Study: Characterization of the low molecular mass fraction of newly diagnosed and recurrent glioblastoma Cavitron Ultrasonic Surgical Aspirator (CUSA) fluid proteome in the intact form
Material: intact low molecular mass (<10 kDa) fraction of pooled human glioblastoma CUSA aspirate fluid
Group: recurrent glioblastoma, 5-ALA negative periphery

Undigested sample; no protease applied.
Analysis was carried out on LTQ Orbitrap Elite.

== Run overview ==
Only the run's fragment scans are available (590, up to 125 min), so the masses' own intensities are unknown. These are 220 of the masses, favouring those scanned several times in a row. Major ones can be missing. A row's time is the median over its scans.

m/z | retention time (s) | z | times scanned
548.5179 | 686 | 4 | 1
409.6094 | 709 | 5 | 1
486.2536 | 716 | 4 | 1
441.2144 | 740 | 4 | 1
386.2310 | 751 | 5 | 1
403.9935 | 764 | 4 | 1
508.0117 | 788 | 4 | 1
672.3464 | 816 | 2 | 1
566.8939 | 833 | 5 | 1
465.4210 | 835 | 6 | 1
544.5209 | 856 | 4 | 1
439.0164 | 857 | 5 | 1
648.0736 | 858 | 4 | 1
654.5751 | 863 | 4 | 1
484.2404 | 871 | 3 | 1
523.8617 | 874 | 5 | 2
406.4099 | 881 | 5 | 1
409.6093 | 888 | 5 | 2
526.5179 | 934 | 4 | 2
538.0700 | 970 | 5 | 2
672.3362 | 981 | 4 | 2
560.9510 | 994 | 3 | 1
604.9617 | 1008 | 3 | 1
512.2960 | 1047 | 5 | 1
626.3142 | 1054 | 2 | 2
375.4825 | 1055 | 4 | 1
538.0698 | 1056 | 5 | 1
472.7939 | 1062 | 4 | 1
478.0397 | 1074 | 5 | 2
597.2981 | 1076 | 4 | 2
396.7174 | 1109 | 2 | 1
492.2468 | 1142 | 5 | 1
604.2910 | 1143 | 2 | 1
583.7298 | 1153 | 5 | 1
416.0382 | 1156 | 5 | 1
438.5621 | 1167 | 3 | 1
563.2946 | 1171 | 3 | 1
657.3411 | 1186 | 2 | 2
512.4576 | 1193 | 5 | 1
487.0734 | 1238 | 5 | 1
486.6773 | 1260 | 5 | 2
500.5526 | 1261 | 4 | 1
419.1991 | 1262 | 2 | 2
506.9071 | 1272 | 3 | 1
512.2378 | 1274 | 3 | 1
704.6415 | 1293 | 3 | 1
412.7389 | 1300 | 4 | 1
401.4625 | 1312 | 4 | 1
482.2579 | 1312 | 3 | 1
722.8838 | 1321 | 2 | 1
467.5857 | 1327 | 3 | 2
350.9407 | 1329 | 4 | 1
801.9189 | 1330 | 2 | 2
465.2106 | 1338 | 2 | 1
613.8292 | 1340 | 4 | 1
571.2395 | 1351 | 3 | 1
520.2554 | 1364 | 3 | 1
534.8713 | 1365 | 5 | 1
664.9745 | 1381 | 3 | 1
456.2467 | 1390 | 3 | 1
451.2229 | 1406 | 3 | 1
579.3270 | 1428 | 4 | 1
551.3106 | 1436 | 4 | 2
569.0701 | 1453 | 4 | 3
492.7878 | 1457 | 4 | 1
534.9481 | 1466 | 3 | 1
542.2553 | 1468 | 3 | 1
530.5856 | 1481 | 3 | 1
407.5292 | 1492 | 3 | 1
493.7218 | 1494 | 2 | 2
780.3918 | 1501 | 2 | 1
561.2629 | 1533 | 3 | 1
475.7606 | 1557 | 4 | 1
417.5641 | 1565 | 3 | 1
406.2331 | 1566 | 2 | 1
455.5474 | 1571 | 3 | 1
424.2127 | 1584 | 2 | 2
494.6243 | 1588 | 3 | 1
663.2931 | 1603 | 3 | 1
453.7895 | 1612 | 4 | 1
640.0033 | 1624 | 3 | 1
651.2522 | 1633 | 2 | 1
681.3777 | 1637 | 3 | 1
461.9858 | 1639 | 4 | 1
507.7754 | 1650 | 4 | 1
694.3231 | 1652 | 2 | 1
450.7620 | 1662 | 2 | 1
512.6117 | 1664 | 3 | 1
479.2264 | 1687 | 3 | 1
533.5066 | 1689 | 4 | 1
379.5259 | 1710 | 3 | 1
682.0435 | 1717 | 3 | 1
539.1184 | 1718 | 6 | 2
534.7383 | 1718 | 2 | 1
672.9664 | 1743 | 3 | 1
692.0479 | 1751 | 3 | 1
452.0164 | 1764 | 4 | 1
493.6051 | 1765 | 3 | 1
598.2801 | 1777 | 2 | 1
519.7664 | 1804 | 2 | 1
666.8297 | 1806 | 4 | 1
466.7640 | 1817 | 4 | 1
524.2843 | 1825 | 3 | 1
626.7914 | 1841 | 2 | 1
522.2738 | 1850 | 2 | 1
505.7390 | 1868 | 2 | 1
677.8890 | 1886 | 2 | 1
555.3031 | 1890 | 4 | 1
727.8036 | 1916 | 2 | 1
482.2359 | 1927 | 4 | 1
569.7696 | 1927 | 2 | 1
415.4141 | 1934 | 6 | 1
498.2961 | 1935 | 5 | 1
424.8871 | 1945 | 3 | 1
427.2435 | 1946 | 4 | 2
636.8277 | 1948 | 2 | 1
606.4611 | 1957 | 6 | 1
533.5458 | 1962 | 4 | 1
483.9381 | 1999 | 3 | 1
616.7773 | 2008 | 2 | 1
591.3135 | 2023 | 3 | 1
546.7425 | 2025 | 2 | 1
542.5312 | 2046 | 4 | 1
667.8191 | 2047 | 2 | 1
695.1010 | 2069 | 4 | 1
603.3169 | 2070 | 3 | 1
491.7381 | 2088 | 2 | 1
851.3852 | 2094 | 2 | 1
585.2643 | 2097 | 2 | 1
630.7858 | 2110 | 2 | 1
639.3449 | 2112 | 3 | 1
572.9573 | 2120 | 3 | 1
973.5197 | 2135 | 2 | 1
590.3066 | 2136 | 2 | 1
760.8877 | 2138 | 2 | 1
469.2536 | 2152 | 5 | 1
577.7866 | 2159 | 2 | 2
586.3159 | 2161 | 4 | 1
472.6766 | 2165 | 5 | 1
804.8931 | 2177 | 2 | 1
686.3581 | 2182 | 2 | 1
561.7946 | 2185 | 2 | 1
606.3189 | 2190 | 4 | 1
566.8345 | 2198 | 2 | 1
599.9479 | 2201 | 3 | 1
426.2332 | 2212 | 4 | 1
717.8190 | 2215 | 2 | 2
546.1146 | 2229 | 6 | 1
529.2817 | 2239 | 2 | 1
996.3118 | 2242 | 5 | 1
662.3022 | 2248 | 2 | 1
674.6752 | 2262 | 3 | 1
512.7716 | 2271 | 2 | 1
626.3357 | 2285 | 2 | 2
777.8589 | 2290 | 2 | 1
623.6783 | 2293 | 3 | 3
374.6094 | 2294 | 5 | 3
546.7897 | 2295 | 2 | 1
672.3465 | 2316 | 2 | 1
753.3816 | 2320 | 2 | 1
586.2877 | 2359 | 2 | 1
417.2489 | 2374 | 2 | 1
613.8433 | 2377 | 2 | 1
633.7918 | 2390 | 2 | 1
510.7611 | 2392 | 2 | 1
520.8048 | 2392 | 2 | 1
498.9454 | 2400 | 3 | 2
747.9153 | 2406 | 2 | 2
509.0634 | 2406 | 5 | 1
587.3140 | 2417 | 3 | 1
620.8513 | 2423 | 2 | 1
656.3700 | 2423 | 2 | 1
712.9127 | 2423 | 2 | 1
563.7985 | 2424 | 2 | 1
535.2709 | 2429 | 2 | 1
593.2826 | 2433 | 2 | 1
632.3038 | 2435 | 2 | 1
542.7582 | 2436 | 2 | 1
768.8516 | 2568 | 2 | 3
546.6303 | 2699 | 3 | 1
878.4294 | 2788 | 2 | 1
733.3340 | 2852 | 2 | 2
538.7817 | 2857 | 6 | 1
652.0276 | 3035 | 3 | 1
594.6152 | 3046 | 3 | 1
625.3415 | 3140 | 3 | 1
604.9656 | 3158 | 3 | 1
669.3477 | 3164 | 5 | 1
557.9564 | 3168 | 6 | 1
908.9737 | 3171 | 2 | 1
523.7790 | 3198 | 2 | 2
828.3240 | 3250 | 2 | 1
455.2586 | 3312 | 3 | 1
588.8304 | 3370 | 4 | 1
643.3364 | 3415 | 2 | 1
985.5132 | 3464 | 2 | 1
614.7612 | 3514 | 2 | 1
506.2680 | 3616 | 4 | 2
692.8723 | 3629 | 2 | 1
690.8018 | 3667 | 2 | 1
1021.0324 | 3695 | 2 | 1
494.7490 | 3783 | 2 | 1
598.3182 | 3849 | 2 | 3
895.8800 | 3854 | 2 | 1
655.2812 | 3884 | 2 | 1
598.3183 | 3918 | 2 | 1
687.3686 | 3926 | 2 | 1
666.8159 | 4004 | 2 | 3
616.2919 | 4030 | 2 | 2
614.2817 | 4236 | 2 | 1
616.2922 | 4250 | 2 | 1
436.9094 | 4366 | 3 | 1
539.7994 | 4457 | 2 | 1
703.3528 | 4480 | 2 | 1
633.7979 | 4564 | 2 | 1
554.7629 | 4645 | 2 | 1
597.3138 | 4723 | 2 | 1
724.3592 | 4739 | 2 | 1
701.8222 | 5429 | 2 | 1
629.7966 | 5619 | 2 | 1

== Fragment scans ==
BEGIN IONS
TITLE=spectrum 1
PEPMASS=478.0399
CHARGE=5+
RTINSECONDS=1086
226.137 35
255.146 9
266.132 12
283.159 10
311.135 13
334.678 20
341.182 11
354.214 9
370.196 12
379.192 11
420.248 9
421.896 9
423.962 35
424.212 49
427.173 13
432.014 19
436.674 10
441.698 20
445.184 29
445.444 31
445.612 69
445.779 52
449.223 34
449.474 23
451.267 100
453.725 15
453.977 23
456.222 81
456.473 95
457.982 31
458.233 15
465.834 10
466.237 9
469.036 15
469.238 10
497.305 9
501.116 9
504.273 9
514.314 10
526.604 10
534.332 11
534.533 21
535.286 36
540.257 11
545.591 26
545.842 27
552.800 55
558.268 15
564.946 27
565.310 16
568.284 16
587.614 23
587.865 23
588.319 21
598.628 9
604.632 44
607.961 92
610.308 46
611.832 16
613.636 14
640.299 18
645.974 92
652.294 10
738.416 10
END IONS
Potential peptides:
1. HYGSLPQKSHGRTQDENPVVH - 90%
Marked peaks: {"y4++": 226.137, "y2": 255.146, "y5++": 283.159, "y3": 354.214, "b10+++": 379.192, "b4-H2O": 427.173, "b4": 445.184, "y4": 451.267, "b14+++": 526.604, "b5-H2O": 540.257, "b5": 558.268, "b15+++": 564.946, "y5": 565.310, "b10++": 568.284, "b16+++": 607.961, "y16+++": 610.308, "b17+++": 645.974}

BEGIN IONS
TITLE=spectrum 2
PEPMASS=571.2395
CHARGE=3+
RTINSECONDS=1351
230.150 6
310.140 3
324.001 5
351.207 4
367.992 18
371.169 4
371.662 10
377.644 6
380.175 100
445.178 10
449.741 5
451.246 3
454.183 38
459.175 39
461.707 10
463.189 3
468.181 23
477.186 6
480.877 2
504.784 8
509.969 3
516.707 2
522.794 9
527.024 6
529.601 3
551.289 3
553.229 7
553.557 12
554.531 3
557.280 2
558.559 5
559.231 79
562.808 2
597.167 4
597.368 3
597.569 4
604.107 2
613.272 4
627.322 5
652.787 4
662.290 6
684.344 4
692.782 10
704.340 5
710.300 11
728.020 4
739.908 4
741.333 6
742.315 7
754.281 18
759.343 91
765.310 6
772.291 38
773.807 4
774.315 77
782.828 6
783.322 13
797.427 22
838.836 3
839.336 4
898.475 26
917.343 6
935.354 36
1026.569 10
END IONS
Potential peptides:
1. EYDGHSTYPSHQYQ - 99%
Marked peaks: {"y2": 310.140, "y6-H2O++": 371.169, "y6-NH3++": 371.662, "y6++": 380.175, "y7++": 461.707, "b8-H2O++": 468.181, "b8++": 477.186, "b9-H2O++": 516.707, "internal PSHQY": 613.272, "y11++": 652.787, "y5": 662.290, "b12-H2O++": 692.782, "y12++": 710.300, "y6-H2O": 741.333, "y6-NH3": 742.315, "y6": 759.343, "b7-H2O": 772.291, "b13-H2O++": 774.315, "y13-H2O++": 782.828, "b13++": 783.322, "b8-H2O": 935.354}

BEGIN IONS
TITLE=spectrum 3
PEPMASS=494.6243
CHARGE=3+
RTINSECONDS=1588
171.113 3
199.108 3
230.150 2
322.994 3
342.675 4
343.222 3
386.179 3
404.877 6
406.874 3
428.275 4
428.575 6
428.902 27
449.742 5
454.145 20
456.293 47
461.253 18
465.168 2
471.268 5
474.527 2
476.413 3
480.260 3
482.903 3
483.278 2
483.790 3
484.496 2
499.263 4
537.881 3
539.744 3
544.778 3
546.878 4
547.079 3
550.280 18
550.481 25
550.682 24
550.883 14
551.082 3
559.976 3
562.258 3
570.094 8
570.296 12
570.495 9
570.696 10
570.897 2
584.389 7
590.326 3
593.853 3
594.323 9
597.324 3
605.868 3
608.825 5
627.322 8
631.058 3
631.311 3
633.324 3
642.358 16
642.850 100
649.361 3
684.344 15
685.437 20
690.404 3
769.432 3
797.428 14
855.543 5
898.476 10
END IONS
Potential peptides:
1. RDNIQGITKPAIR - 99%
Marked peaks: {"b6++": 342.675, "y6++": 343.222, "b3": 386.179, "y8++": 428.275, "b8++": 449.742, "y4": 456.293, "a4": 471.268, "y9-NH3++": 483.790, "b4": 499.263, "y5": 584.389, "y11++": 605.868, "b5": 627.322, "b6": 684.344, "y6": 685.437, "a7": 769.432, "b7": 797.428, "y8": 855.543, "b8": 898.476}

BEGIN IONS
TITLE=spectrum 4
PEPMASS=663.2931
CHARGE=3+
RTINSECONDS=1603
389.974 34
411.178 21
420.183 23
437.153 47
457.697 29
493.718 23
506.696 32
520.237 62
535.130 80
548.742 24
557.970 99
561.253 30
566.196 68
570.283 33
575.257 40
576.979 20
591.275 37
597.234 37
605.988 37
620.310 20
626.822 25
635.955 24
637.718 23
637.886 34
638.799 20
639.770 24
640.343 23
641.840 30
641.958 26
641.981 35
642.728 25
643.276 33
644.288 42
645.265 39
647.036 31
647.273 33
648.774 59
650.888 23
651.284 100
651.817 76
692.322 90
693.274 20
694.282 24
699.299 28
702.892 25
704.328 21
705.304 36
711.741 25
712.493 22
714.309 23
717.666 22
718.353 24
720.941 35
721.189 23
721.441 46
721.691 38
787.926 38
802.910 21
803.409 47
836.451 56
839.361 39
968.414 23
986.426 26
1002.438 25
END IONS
Potential peptides:
1. KESSETPDQFM(ox)TADETR - 90%
Marked peaks: {"y7-H2O++": 411.178, "y7++": 420.183, "y8++": 493.718, "y4": 520.237, "y9-H2O++": 548.742, "b5": 561.253, "b10++": 575.257, "y5": 591.275, "b11-H2O++": 639.770, "prec-CH4SO+++": 641.958, "b6-H2O": 644.288, "b11++": 648.774, "y6": 692.322, "b12++": 699.299, "y12-H2O++": 705.304, "y12++": 714.309, "y7": 839.361, "y8-H2O": 968.414, "y8": 986.426, "b9": 1002.438}

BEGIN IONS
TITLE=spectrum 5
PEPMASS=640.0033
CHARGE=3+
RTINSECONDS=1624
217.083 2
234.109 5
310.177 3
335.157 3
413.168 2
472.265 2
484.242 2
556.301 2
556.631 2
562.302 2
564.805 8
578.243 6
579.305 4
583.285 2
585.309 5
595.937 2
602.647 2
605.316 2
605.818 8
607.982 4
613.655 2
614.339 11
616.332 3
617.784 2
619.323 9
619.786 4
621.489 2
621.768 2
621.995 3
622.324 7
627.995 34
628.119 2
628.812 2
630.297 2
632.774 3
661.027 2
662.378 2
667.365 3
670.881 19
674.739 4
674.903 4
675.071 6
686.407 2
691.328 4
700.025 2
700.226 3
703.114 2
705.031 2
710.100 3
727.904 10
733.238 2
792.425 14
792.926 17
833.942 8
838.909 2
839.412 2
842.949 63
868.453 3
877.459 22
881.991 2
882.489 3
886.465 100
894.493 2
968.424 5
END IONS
Potential peptides:
1. IKTVETRDGQVINETSQ - 99%
Marked peaks: {"y2-NH3": 217.083, "y2": 234.109, "y3": 335.157, "b8++": 472.265, "b10++": 564.805, "y5": 578.243, "b11++": 614.339, "b12++": 670.881, "y6": 691.328, "b13++": 727.904, "b14++": 792.425, "b14++ 13C": 792.926, "b15-H2O++": 833.942, "y15++": 838.909, "y15++ 13C": 839.412, "b15++": 842.949, "b16-H2O++": 877.459, "b16++": 886.465}

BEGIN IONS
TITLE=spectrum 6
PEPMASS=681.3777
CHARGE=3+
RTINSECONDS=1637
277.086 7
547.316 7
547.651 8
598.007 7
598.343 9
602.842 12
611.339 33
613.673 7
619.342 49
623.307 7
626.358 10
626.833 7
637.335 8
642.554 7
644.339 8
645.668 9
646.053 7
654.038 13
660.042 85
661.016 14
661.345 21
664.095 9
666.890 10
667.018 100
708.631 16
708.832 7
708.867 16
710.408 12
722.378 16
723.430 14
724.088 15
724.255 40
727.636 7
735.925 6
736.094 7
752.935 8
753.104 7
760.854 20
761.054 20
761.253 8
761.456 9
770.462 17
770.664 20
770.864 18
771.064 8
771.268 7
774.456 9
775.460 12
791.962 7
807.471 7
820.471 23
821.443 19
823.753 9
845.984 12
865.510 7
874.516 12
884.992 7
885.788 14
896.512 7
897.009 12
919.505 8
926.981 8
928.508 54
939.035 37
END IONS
Potential peptides:
1. SVSEGHLKRNIVVKTVEM(ox) - 99%
Marked peaks: {"y2-H2O": 277.086, "y10++": 602.842, "b11++": 611.339, "y16+++": 619.342, "y5": 623.307, "prec-CH4SO+++": 660.042, "y11++": 666.890, "b13++": 710.408, "y6": 722.378, "y12++": 723.430, "b14++": 774.456, "y13++": 791.962, "y14++": 820.471, "y7": 821.443, "b16-H2O++": 865.510, "b16++": 874.516, "y15++": 884.992, "y16-CH4SO++": 896.512, "y16-CH4SO++ 13C": 897.009, "y16-H2O++": 919.505, "y16++": 928.508, "b17++": 939.035}

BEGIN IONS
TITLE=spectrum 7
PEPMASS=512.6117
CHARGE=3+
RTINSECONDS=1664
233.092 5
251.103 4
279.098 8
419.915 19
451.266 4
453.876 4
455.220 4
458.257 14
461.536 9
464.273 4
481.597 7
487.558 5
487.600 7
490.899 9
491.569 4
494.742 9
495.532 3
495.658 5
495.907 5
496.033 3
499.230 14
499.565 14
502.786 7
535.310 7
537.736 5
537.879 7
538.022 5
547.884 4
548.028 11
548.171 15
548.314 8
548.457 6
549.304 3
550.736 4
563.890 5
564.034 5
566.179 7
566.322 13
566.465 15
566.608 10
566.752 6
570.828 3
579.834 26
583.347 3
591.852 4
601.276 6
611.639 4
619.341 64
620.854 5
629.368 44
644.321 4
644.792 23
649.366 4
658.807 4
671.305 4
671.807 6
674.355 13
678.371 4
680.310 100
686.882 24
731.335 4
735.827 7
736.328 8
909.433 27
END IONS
Potential peptides:
1. YDVEKNNSRIKLG - 90%
Marked peaks: {"a2": 251.103, "b2": 279.098, "y11+++": 419.915, "y8++": 451.266, "y12+++": 458.257, "y10-H2O++": 570.828, "y10++": 579.834, "y11-NH3++": 620.854, "y11++": 629.368, "b11++": 674.355, "y12-NH3++": 678.371, "y12++": 686.882, "b6-H2O": 731.335}

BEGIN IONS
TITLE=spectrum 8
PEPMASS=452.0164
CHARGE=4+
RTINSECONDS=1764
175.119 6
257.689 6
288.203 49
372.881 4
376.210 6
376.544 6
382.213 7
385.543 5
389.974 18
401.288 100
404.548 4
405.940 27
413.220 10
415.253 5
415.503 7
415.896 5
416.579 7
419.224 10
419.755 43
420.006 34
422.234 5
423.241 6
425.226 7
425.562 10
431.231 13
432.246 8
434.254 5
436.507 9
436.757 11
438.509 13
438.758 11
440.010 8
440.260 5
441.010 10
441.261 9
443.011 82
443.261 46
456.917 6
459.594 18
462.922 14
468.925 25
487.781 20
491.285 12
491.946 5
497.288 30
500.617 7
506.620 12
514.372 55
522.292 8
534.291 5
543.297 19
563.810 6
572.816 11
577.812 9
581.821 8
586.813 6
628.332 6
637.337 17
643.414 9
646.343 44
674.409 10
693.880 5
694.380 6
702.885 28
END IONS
Potential peptides:
1. EIRRYQKSTELLIR - 90%
Marked peaks: {"y1": 175.119, "y4++": 257.689, "y2": 288.203, "b3-NH3": 382.213, "y3": 401.288, "y13++++": 419.755, "y13++++ 13C": 420.006, "b10+++": 431.231, "b11+++": 468.925, "b7++": 487.781, "b12+++": 506.620, "y4": 514.372, "b8-H2O++": 522.292, "b9-H2O++": 572.816, "b9++": 581.821, "b10-H2O++": 637.337, "y5": 643.414, "b10++": 646.343, "b11-H2O++": 693.880, "b11-H2O++ 13C": 694.380, "b11++": 702.885}

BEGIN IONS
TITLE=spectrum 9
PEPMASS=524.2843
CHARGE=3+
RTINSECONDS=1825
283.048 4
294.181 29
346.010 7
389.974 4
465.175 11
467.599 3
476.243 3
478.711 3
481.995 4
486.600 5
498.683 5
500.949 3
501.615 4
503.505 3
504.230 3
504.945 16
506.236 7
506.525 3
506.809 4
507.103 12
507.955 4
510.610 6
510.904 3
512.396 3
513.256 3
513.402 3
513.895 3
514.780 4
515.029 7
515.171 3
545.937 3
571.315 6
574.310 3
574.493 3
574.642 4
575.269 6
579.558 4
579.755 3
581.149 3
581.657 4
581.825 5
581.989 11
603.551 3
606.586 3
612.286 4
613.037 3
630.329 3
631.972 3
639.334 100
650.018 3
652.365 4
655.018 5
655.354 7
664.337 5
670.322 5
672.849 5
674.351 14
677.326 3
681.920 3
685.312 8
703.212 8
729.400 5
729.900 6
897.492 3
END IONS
Potential peptides:
1. (ac)-ASGNARIGKPAPDFK - 90%
Marked peaks: {"y2": 294.181, "y14+++": 486.600, "b12++": 581.825, "b13-H2O++": 630.329, "b13++": 639.334, "y6": 674.351, "y14++": 729.400, "y14++ 13C": 729.900, "b9": 897.492}

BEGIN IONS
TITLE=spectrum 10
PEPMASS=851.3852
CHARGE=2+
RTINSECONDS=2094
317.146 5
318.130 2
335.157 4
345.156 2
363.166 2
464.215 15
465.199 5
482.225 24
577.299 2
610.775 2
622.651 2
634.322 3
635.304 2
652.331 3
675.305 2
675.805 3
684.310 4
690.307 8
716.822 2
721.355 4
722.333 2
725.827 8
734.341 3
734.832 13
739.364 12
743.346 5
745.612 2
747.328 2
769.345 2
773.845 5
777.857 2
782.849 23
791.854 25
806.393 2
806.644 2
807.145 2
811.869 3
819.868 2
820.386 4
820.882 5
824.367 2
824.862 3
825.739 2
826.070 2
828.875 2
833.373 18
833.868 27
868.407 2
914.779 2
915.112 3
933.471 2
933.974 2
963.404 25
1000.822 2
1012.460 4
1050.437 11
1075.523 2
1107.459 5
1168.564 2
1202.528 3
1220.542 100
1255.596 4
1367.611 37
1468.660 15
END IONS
Potential peptides:
1. SETESRGSESGIFTNT - 99%
Marked peaks: {"y3-H2O": 317.146, "b3": 318.130, "y3": 335.157, "internal FTN-H2O": 345.156, "internal FTN": 363.166, "y4-H2O": 464.215, "y4-NH3": 465.199, "y4": 482.225, "y5-H2O": 577.299, "b12++": 610.775, "y6-H2O": 634.322, "y6-NH3": 635.304, "y6": 652.331, "b13-H2O++": 675.305, "b13-H2O++ 13C": 675.805, "b13++": 684.310, "b6": 690.307, "y7-H2O": 721.355, "y7-NH3": 722.333, "b14-H2O++": 725.827, "y14-H2O++": 734.341, "b14++": 734.832, "y7": 739.364, "y14++": 743.346, "b7": 747.328, "b15-H2O++": 782.849, "b15++": 791.854, "y8": 868.407, "b9": 963.404, "y10": 1012.460, "b10": 1050.437, "b11": 1107.459, "y11": 1168.564, "b12-H2O": 1202.528, "b12": 1220.542, "y12": 1255.596, "b13": 1367.611, "b14": 1468.660}

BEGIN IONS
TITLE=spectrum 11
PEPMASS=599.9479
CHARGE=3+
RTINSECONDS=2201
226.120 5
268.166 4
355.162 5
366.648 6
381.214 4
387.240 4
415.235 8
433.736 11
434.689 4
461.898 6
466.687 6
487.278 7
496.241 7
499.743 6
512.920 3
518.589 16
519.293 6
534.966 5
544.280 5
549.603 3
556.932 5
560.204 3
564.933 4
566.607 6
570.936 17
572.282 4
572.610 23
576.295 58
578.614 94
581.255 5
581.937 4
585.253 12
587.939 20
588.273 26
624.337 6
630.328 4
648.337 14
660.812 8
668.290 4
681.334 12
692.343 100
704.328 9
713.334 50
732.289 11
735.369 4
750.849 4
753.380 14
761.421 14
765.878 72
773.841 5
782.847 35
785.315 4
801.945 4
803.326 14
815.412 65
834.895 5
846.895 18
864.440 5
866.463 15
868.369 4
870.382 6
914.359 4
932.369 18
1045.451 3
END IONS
Potential peptides:
1. (ac)-SDKPDM(ox)AEIEKFDKS - 99%
Marked peaks: {"b3-H2O": 355.162, "b6++": 366.648, "y7++": 433.736, "b8++": 466.687, "y4": 496.241, "y13+++": 518.589, "internal KFDK": 519.293, "y14+++": 556.932, "internal PDM(ox)AE": 560.204, "prec-CH4SO+++": 578.614, "b5": 585.253, "y5": 624.337, "b6-CH4SO": 668.290, "y12-CH4SO++": 681.334, "y12-H2O++": 704.328, "y12++": 713.334, "b6": 732.289, "y6-H2O": 735.369, "y6": 753.380, "b13-H2O++": 773.841, "b13++": 782.847, "b7-H2O": 785.315, "b7": 803.326, "y14++": 834.895, "b14++": 846.895, "y7": 866.463, "b8-CH4SO": 868.369, "b8-H2O": 914.359, "b8": 932.369, "b9": 1045.451}

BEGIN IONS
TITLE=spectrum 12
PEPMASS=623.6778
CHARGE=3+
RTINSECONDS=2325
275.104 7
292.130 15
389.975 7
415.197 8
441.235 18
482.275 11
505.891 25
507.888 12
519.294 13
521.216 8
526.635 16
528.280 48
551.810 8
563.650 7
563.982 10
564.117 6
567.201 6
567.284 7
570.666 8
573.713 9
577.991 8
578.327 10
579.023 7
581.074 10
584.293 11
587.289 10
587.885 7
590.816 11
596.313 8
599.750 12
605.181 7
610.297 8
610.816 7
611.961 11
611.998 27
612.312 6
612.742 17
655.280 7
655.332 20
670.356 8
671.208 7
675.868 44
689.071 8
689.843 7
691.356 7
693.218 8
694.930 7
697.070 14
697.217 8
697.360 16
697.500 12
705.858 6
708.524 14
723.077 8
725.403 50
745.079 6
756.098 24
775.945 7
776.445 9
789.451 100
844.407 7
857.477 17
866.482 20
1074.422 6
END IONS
Potential peptides:
1. YQKVVAGVANALAHKYH - 99%
Marked peaks: {"b2-NH3": 275.104, "b2": 292.130, "b4": 519.294, "y15+++": 526.635, "y4": 584.293, "y11++": 590.816, "y5": 655.332, "y13++": 675.868, "y14++": 725.403, "b15++": 775.945, "b15++ 13C": 776.445, "y15++": 789.451, "b16++": 857.477}

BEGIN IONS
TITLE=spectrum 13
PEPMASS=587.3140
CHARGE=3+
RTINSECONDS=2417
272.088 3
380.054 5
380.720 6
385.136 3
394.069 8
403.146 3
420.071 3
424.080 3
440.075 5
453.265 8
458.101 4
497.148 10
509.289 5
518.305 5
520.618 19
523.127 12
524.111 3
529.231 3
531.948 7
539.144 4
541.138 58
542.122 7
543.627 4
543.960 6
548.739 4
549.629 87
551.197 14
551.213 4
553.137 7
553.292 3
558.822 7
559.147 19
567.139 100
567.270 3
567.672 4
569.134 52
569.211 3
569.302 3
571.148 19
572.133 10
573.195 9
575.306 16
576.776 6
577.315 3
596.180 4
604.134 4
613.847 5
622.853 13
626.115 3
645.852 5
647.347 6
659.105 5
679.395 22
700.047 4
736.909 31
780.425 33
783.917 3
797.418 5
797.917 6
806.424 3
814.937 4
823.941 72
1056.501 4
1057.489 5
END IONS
Potential peptides:
1. (ac)-ASSDIQVKELEKRASG - 99%
Marked peaks: {"y7++": 380.720, "b4-H2O": 385.136, "b4": 403.146, "y9++": 509.289, "y5": 518.305, "y14+++": 520.618, "y15+++": 549.629, "y10++": 558.822, "y11-H2O++": 613.847, "y11++": 622.853, "y6": 647.347, "y12++": 679.395, "y13++": 736.909, "y14++": 780.425, "y15-H2O++": 814.937, "y15++": 823.941}

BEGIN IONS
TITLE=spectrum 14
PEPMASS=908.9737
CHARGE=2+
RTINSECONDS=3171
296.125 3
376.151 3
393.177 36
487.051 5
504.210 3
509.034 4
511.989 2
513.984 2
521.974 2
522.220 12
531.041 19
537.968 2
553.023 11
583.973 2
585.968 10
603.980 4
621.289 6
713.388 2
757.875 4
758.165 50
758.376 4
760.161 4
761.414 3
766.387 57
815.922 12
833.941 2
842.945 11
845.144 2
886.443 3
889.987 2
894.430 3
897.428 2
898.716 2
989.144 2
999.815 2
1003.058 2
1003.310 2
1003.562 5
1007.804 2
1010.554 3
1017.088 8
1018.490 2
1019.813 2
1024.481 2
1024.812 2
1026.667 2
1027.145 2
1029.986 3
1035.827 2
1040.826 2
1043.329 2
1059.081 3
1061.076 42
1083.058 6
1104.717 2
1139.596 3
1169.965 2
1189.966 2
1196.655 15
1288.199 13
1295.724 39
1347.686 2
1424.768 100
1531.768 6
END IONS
Potential peptides:
1. SVVPSPKVSDTVVEPYN - 99%
Marked peaks: {"y2": 296.125, "y3-NH3": 376.151, "y3": 393.177, "y4-H2O": 504.210, "y4": 522.220, "y5": 621.289, "y14-NH3++": 757.875, "y14-NH3++ 13C": 758.376, "b15++": 761.414, "y14++": 766.387, "y15++": 815.922, "b16-H2O++": 833.941, "b16++": 842.945, "b12": 1196.655, "b13": 1295.724, "y12": 1347.686, "b14": 1424.768, "y14": 1531.768}

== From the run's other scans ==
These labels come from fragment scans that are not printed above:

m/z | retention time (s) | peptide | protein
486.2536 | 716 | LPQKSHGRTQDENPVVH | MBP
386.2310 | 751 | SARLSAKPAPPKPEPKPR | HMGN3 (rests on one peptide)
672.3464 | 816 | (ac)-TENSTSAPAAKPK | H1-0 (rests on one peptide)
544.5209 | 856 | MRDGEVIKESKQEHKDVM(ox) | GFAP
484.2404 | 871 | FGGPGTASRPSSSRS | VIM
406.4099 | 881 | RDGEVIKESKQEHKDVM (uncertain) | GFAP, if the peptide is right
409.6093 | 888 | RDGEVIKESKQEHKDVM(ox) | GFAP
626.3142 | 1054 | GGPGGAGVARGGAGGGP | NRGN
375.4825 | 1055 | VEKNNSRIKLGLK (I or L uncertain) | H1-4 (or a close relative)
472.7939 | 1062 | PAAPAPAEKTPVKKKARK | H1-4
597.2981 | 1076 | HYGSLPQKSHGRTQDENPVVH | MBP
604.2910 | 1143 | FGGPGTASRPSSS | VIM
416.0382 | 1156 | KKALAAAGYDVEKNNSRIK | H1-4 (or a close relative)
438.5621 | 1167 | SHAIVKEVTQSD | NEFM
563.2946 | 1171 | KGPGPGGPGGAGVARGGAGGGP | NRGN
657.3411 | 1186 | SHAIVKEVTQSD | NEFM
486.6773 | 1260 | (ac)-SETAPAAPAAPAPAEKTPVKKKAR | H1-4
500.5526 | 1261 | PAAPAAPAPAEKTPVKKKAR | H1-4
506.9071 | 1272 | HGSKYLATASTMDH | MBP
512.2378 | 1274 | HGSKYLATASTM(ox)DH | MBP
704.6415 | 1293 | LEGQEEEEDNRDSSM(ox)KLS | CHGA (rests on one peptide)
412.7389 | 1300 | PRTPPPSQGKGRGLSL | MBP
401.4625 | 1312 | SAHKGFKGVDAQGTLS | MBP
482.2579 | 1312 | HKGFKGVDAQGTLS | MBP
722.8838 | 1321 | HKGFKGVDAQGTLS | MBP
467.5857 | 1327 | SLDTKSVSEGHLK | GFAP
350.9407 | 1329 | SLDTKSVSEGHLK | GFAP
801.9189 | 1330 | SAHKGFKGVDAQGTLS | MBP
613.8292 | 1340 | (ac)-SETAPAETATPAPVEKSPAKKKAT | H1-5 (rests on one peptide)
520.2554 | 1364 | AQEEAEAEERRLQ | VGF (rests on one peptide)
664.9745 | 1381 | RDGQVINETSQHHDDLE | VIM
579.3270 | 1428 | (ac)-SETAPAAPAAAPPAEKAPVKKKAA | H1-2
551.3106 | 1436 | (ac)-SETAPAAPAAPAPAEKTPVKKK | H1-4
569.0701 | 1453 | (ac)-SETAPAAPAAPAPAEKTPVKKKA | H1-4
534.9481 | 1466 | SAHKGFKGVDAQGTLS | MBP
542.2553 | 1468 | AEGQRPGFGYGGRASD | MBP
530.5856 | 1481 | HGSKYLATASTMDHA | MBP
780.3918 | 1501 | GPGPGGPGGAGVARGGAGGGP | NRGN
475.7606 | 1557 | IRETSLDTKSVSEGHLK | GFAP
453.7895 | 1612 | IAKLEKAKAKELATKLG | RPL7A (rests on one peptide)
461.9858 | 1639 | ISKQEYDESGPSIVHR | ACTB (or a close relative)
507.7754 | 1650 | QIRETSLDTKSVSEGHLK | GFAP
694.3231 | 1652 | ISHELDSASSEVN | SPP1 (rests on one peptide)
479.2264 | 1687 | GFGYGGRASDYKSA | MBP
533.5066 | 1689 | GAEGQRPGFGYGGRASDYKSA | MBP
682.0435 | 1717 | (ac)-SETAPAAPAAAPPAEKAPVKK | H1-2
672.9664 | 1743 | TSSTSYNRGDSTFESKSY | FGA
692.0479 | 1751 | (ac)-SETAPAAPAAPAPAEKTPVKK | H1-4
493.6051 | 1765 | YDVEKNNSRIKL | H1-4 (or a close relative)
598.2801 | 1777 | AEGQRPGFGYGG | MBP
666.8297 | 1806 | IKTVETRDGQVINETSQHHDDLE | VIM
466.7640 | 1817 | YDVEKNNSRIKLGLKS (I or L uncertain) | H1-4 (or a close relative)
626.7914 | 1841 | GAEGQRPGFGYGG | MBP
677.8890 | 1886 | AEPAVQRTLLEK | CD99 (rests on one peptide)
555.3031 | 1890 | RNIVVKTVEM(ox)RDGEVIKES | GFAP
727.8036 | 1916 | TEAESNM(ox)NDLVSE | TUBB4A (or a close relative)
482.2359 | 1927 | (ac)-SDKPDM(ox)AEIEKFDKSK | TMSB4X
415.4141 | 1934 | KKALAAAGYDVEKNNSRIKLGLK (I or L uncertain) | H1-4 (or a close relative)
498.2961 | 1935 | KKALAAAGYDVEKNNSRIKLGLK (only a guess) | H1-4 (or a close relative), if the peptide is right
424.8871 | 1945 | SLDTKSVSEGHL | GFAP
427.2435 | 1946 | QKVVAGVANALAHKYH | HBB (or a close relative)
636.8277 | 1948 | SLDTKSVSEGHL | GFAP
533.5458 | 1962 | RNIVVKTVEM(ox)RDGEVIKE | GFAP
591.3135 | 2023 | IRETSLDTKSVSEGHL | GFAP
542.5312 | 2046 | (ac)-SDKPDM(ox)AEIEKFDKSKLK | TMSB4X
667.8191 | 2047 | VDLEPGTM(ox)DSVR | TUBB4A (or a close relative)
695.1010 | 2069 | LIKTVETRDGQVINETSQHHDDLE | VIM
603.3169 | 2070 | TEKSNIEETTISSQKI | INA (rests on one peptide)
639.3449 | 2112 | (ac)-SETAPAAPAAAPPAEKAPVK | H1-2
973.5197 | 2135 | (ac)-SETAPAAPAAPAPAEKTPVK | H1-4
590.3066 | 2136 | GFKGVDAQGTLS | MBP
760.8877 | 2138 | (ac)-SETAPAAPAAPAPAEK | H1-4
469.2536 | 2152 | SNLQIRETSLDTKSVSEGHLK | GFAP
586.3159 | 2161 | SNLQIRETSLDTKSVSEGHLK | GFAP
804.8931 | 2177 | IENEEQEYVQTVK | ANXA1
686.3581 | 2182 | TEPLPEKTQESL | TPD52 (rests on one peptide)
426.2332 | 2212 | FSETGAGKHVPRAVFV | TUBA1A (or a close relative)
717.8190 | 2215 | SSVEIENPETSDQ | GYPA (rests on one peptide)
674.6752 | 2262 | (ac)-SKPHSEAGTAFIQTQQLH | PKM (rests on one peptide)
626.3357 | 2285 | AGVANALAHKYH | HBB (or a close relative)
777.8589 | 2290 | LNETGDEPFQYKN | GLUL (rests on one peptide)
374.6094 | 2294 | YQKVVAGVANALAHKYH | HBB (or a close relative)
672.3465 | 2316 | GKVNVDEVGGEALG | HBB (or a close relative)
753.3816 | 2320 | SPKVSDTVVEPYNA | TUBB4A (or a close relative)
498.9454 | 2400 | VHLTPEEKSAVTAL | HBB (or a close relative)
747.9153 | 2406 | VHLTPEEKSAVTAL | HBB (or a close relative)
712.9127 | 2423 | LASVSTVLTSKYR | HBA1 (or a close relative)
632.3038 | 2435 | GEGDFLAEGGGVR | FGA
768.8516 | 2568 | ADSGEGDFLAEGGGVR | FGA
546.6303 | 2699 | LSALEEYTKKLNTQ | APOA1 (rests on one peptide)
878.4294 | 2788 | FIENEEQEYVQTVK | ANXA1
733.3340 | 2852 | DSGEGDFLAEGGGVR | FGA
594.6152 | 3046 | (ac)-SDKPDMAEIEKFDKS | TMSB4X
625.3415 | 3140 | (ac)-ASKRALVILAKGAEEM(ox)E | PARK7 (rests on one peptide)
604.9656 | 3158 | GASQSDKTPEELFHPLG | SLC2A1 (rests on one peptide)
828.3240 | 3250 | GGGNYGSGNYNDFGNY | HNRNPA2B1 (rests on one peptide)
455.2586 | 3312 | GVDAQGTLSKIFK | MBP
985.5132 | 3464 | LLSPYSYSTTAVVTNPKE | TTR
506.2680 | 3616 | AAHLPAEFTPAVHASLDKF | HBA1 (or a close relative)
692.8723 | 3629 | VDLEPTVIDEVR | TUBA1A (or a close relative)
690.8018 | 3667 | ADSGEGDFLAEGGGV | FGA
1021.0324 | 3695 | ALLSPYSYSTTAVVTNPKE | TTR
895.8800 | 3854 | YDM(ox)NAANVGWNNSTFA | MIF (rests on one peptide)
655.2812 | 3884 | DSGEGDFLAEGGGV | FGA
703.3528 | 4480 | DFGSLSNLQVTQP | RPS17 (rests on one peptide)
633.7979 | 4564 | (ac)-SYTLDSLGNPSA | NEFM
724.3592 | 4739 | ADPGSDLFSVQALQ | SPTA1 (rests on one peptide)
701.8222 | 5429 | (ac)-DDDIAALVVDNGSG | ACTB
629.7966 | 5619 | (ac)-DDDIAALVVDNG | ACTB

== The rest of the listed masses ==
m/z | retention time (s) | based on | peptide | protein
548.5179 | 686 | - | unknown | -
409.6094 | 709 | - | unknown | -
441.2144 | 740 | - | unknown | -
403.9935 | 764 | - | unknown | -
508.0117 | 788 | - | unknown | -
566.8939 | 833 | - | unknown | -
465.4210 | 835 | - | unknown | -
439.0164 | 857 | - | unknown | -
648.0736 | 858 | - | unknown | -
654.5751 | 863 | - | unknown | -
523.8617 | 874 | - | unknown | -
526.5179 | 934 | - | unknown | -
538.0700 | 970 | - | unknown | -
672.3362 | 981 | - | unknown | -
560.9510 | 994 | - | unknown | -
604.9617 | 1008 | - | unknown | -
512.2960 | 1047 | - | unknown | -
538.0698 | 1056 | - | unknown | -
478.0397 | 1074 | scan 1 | HYGSLPQKSHGRTQDENPVVH | MBP
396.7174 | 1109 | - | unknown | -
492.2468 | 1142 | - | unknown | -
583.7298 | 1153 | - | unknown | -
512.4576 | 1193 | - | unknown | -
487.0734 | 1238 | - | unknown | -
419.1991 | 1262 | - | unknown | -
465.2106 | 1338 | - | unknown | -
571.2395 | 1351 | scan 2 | EYDGHSTYPSHQYQ | BLVRB
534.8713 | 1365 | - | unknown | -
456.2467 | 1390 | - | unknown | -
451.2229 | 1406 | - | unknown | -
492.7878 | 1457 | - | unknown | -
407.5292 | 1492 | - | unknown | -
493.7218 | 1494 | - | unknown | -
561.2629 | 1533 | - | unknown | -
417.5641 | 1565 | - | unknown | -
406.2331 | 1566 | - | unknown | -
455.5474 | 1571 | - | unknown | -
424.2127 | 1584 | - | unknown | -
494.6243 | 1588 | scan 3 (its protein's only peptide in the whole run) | RDNIQGITKPAIR | H4C1 (rests on one peptide)
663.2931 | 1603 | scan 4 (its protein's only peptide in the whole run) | KESSETPDQFM(ox)TADETR | CD44 (rests on one peptide)
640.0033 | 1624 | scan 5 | IKTVETRDGQVINETSQ | VIM
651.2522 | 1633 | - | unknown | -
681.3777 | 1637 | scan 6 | SVSEGHLKRNIVVKTVEM(ox) | GFAP
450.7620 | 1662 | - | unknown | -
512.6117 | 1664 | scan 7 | YDVEKNNSRIKLG | H1-4 (or a close relative)
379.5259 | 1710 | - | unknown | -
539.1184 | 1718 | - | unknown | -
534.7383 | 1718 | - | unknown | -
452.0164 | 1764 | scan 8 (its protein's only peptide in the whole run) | EIRRYQKSTELLIR | H3-3A (or a close relative) (rests on one peptide)
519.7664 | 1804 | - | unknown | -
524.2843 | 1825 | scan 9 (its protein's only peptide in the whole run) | (ac)-ASGNARIGKPAPDFK | PRDX2 (rests on one peptide)
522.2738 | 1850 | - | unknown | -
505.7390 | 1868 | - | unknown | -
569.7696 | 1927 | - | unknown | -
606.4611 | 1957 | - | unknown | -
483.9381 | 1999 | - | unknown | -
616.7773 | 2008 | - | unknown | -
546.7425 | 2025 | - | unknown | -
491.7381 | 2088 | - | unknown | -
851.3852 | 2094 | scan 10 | SETESRGSESGIFTNT | FGA
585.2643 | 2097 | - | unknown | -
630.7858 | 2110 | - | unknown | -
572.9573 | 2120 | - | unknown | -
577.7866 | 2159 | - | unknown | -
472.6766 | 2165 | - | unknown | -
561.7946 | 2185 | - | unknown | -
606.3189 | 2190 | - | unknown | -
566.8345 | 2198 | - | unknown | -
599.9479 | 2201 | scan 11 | (ac)-SDKPDM(ox)AEIEKFDKS | TMSB4X
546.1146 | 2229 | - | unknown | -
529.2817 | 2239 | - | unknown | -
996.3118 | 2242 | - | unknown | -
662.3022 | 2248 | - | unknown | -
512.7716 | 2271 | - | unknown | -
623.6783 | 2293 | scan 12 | YQKVVAGVANALAHKYH | HBB (or a close relative)
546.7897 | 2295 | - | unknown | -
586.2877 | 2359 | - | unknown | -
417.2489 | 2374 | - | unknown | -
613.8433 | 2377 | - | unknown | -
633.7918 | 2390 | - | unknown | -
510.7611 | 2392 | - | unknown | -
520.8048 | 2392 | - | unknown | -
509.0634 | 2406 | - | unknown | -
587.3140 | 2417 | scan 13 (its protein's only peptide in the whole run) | (ac)-ASSDIQVKELEKRASG | STMN1 (rests on one peptide)
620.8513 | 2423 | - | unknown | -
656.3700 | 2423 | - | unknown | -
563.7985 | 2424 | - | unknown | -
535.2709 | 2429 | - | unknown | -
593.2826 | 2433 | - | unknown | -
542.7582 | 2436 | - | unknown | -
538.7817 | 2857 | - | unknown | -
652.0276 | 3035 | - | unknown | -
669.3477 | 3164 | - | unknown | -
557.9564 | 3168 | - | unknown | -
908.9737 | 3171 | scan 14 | SVVPSPKVSDTVVEPYN | TUBB4A (or a close relative)
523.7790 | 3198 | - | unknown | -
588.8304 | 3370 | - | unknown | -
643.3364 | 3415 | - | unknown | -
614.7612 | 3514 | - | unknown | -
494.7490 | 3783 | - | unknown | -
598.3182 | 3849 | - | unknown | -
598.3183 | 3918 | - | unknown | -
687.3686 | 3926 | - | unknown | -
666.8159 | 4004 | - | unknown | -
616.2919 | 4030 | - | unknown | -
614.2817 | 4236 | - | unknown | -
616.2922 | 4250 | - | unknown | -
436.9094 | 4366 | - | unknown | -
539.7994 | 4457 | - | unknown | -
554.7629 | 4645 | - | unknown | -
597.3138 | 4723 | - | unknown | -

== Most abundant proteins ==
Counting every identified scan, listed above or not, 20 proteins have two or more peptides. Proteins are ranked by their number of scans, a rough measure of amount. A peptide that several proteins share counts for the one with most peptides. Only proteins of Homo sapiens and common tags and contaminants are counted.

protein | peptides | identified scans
Hemoglobin subunit beta (HBB, P68871) | 12 | 134
Myelin basic protein (MBP, P02686) | 51 | 69
Histone H1.4 (H1-4, P10412) | 25 | 34
Glial fibrillary acidic protein (GFAP, P14136) | 14 | 25
Hemoglobin subunit alpha (HBA1, P69905) | 9 | 14
Fibrinogen alpha chain (FGA, P02671) | 8 | 12
Vimentin (VIM, P08670) | 7 | 8
Thymosin beta-4 (TMSB4X, P62328) | 7 | 8
Tubulin alpha-1A chain (TUBA1A, Q71U36) (or a close relative) | 6 | 6
Neurogranin (NRGN, Q92686) | 5 | 6
Actin, cytoplasmic 1 (ACTB, P60709) | 5 | 5
Tubulin beta-4A chain (TUBB4A, P04350) (or a close relative) | 4 | 4
Dihydropyrimidinase-related protein 2 (DPYSL2, Q16555) | 2 | 4
Neurofilament medium polypeptide (NEFM, P07197) | 2 | 4
Histone H1.2 (H1-2, P16403) | 3 | 3
Transthyretin (TTR, P02766) | 2 | 3
Non-histone chromosomal protein HMG-17 (HMGN2, P05204) | 2 | 2
Flavin reductase (NADPH) (BLVRB, P30043) | 2 | 2
Histone H1.3 (H1-3, P16402) | 2 | 2
Annexin A1 (ANXA1, P04083) | 2 | 2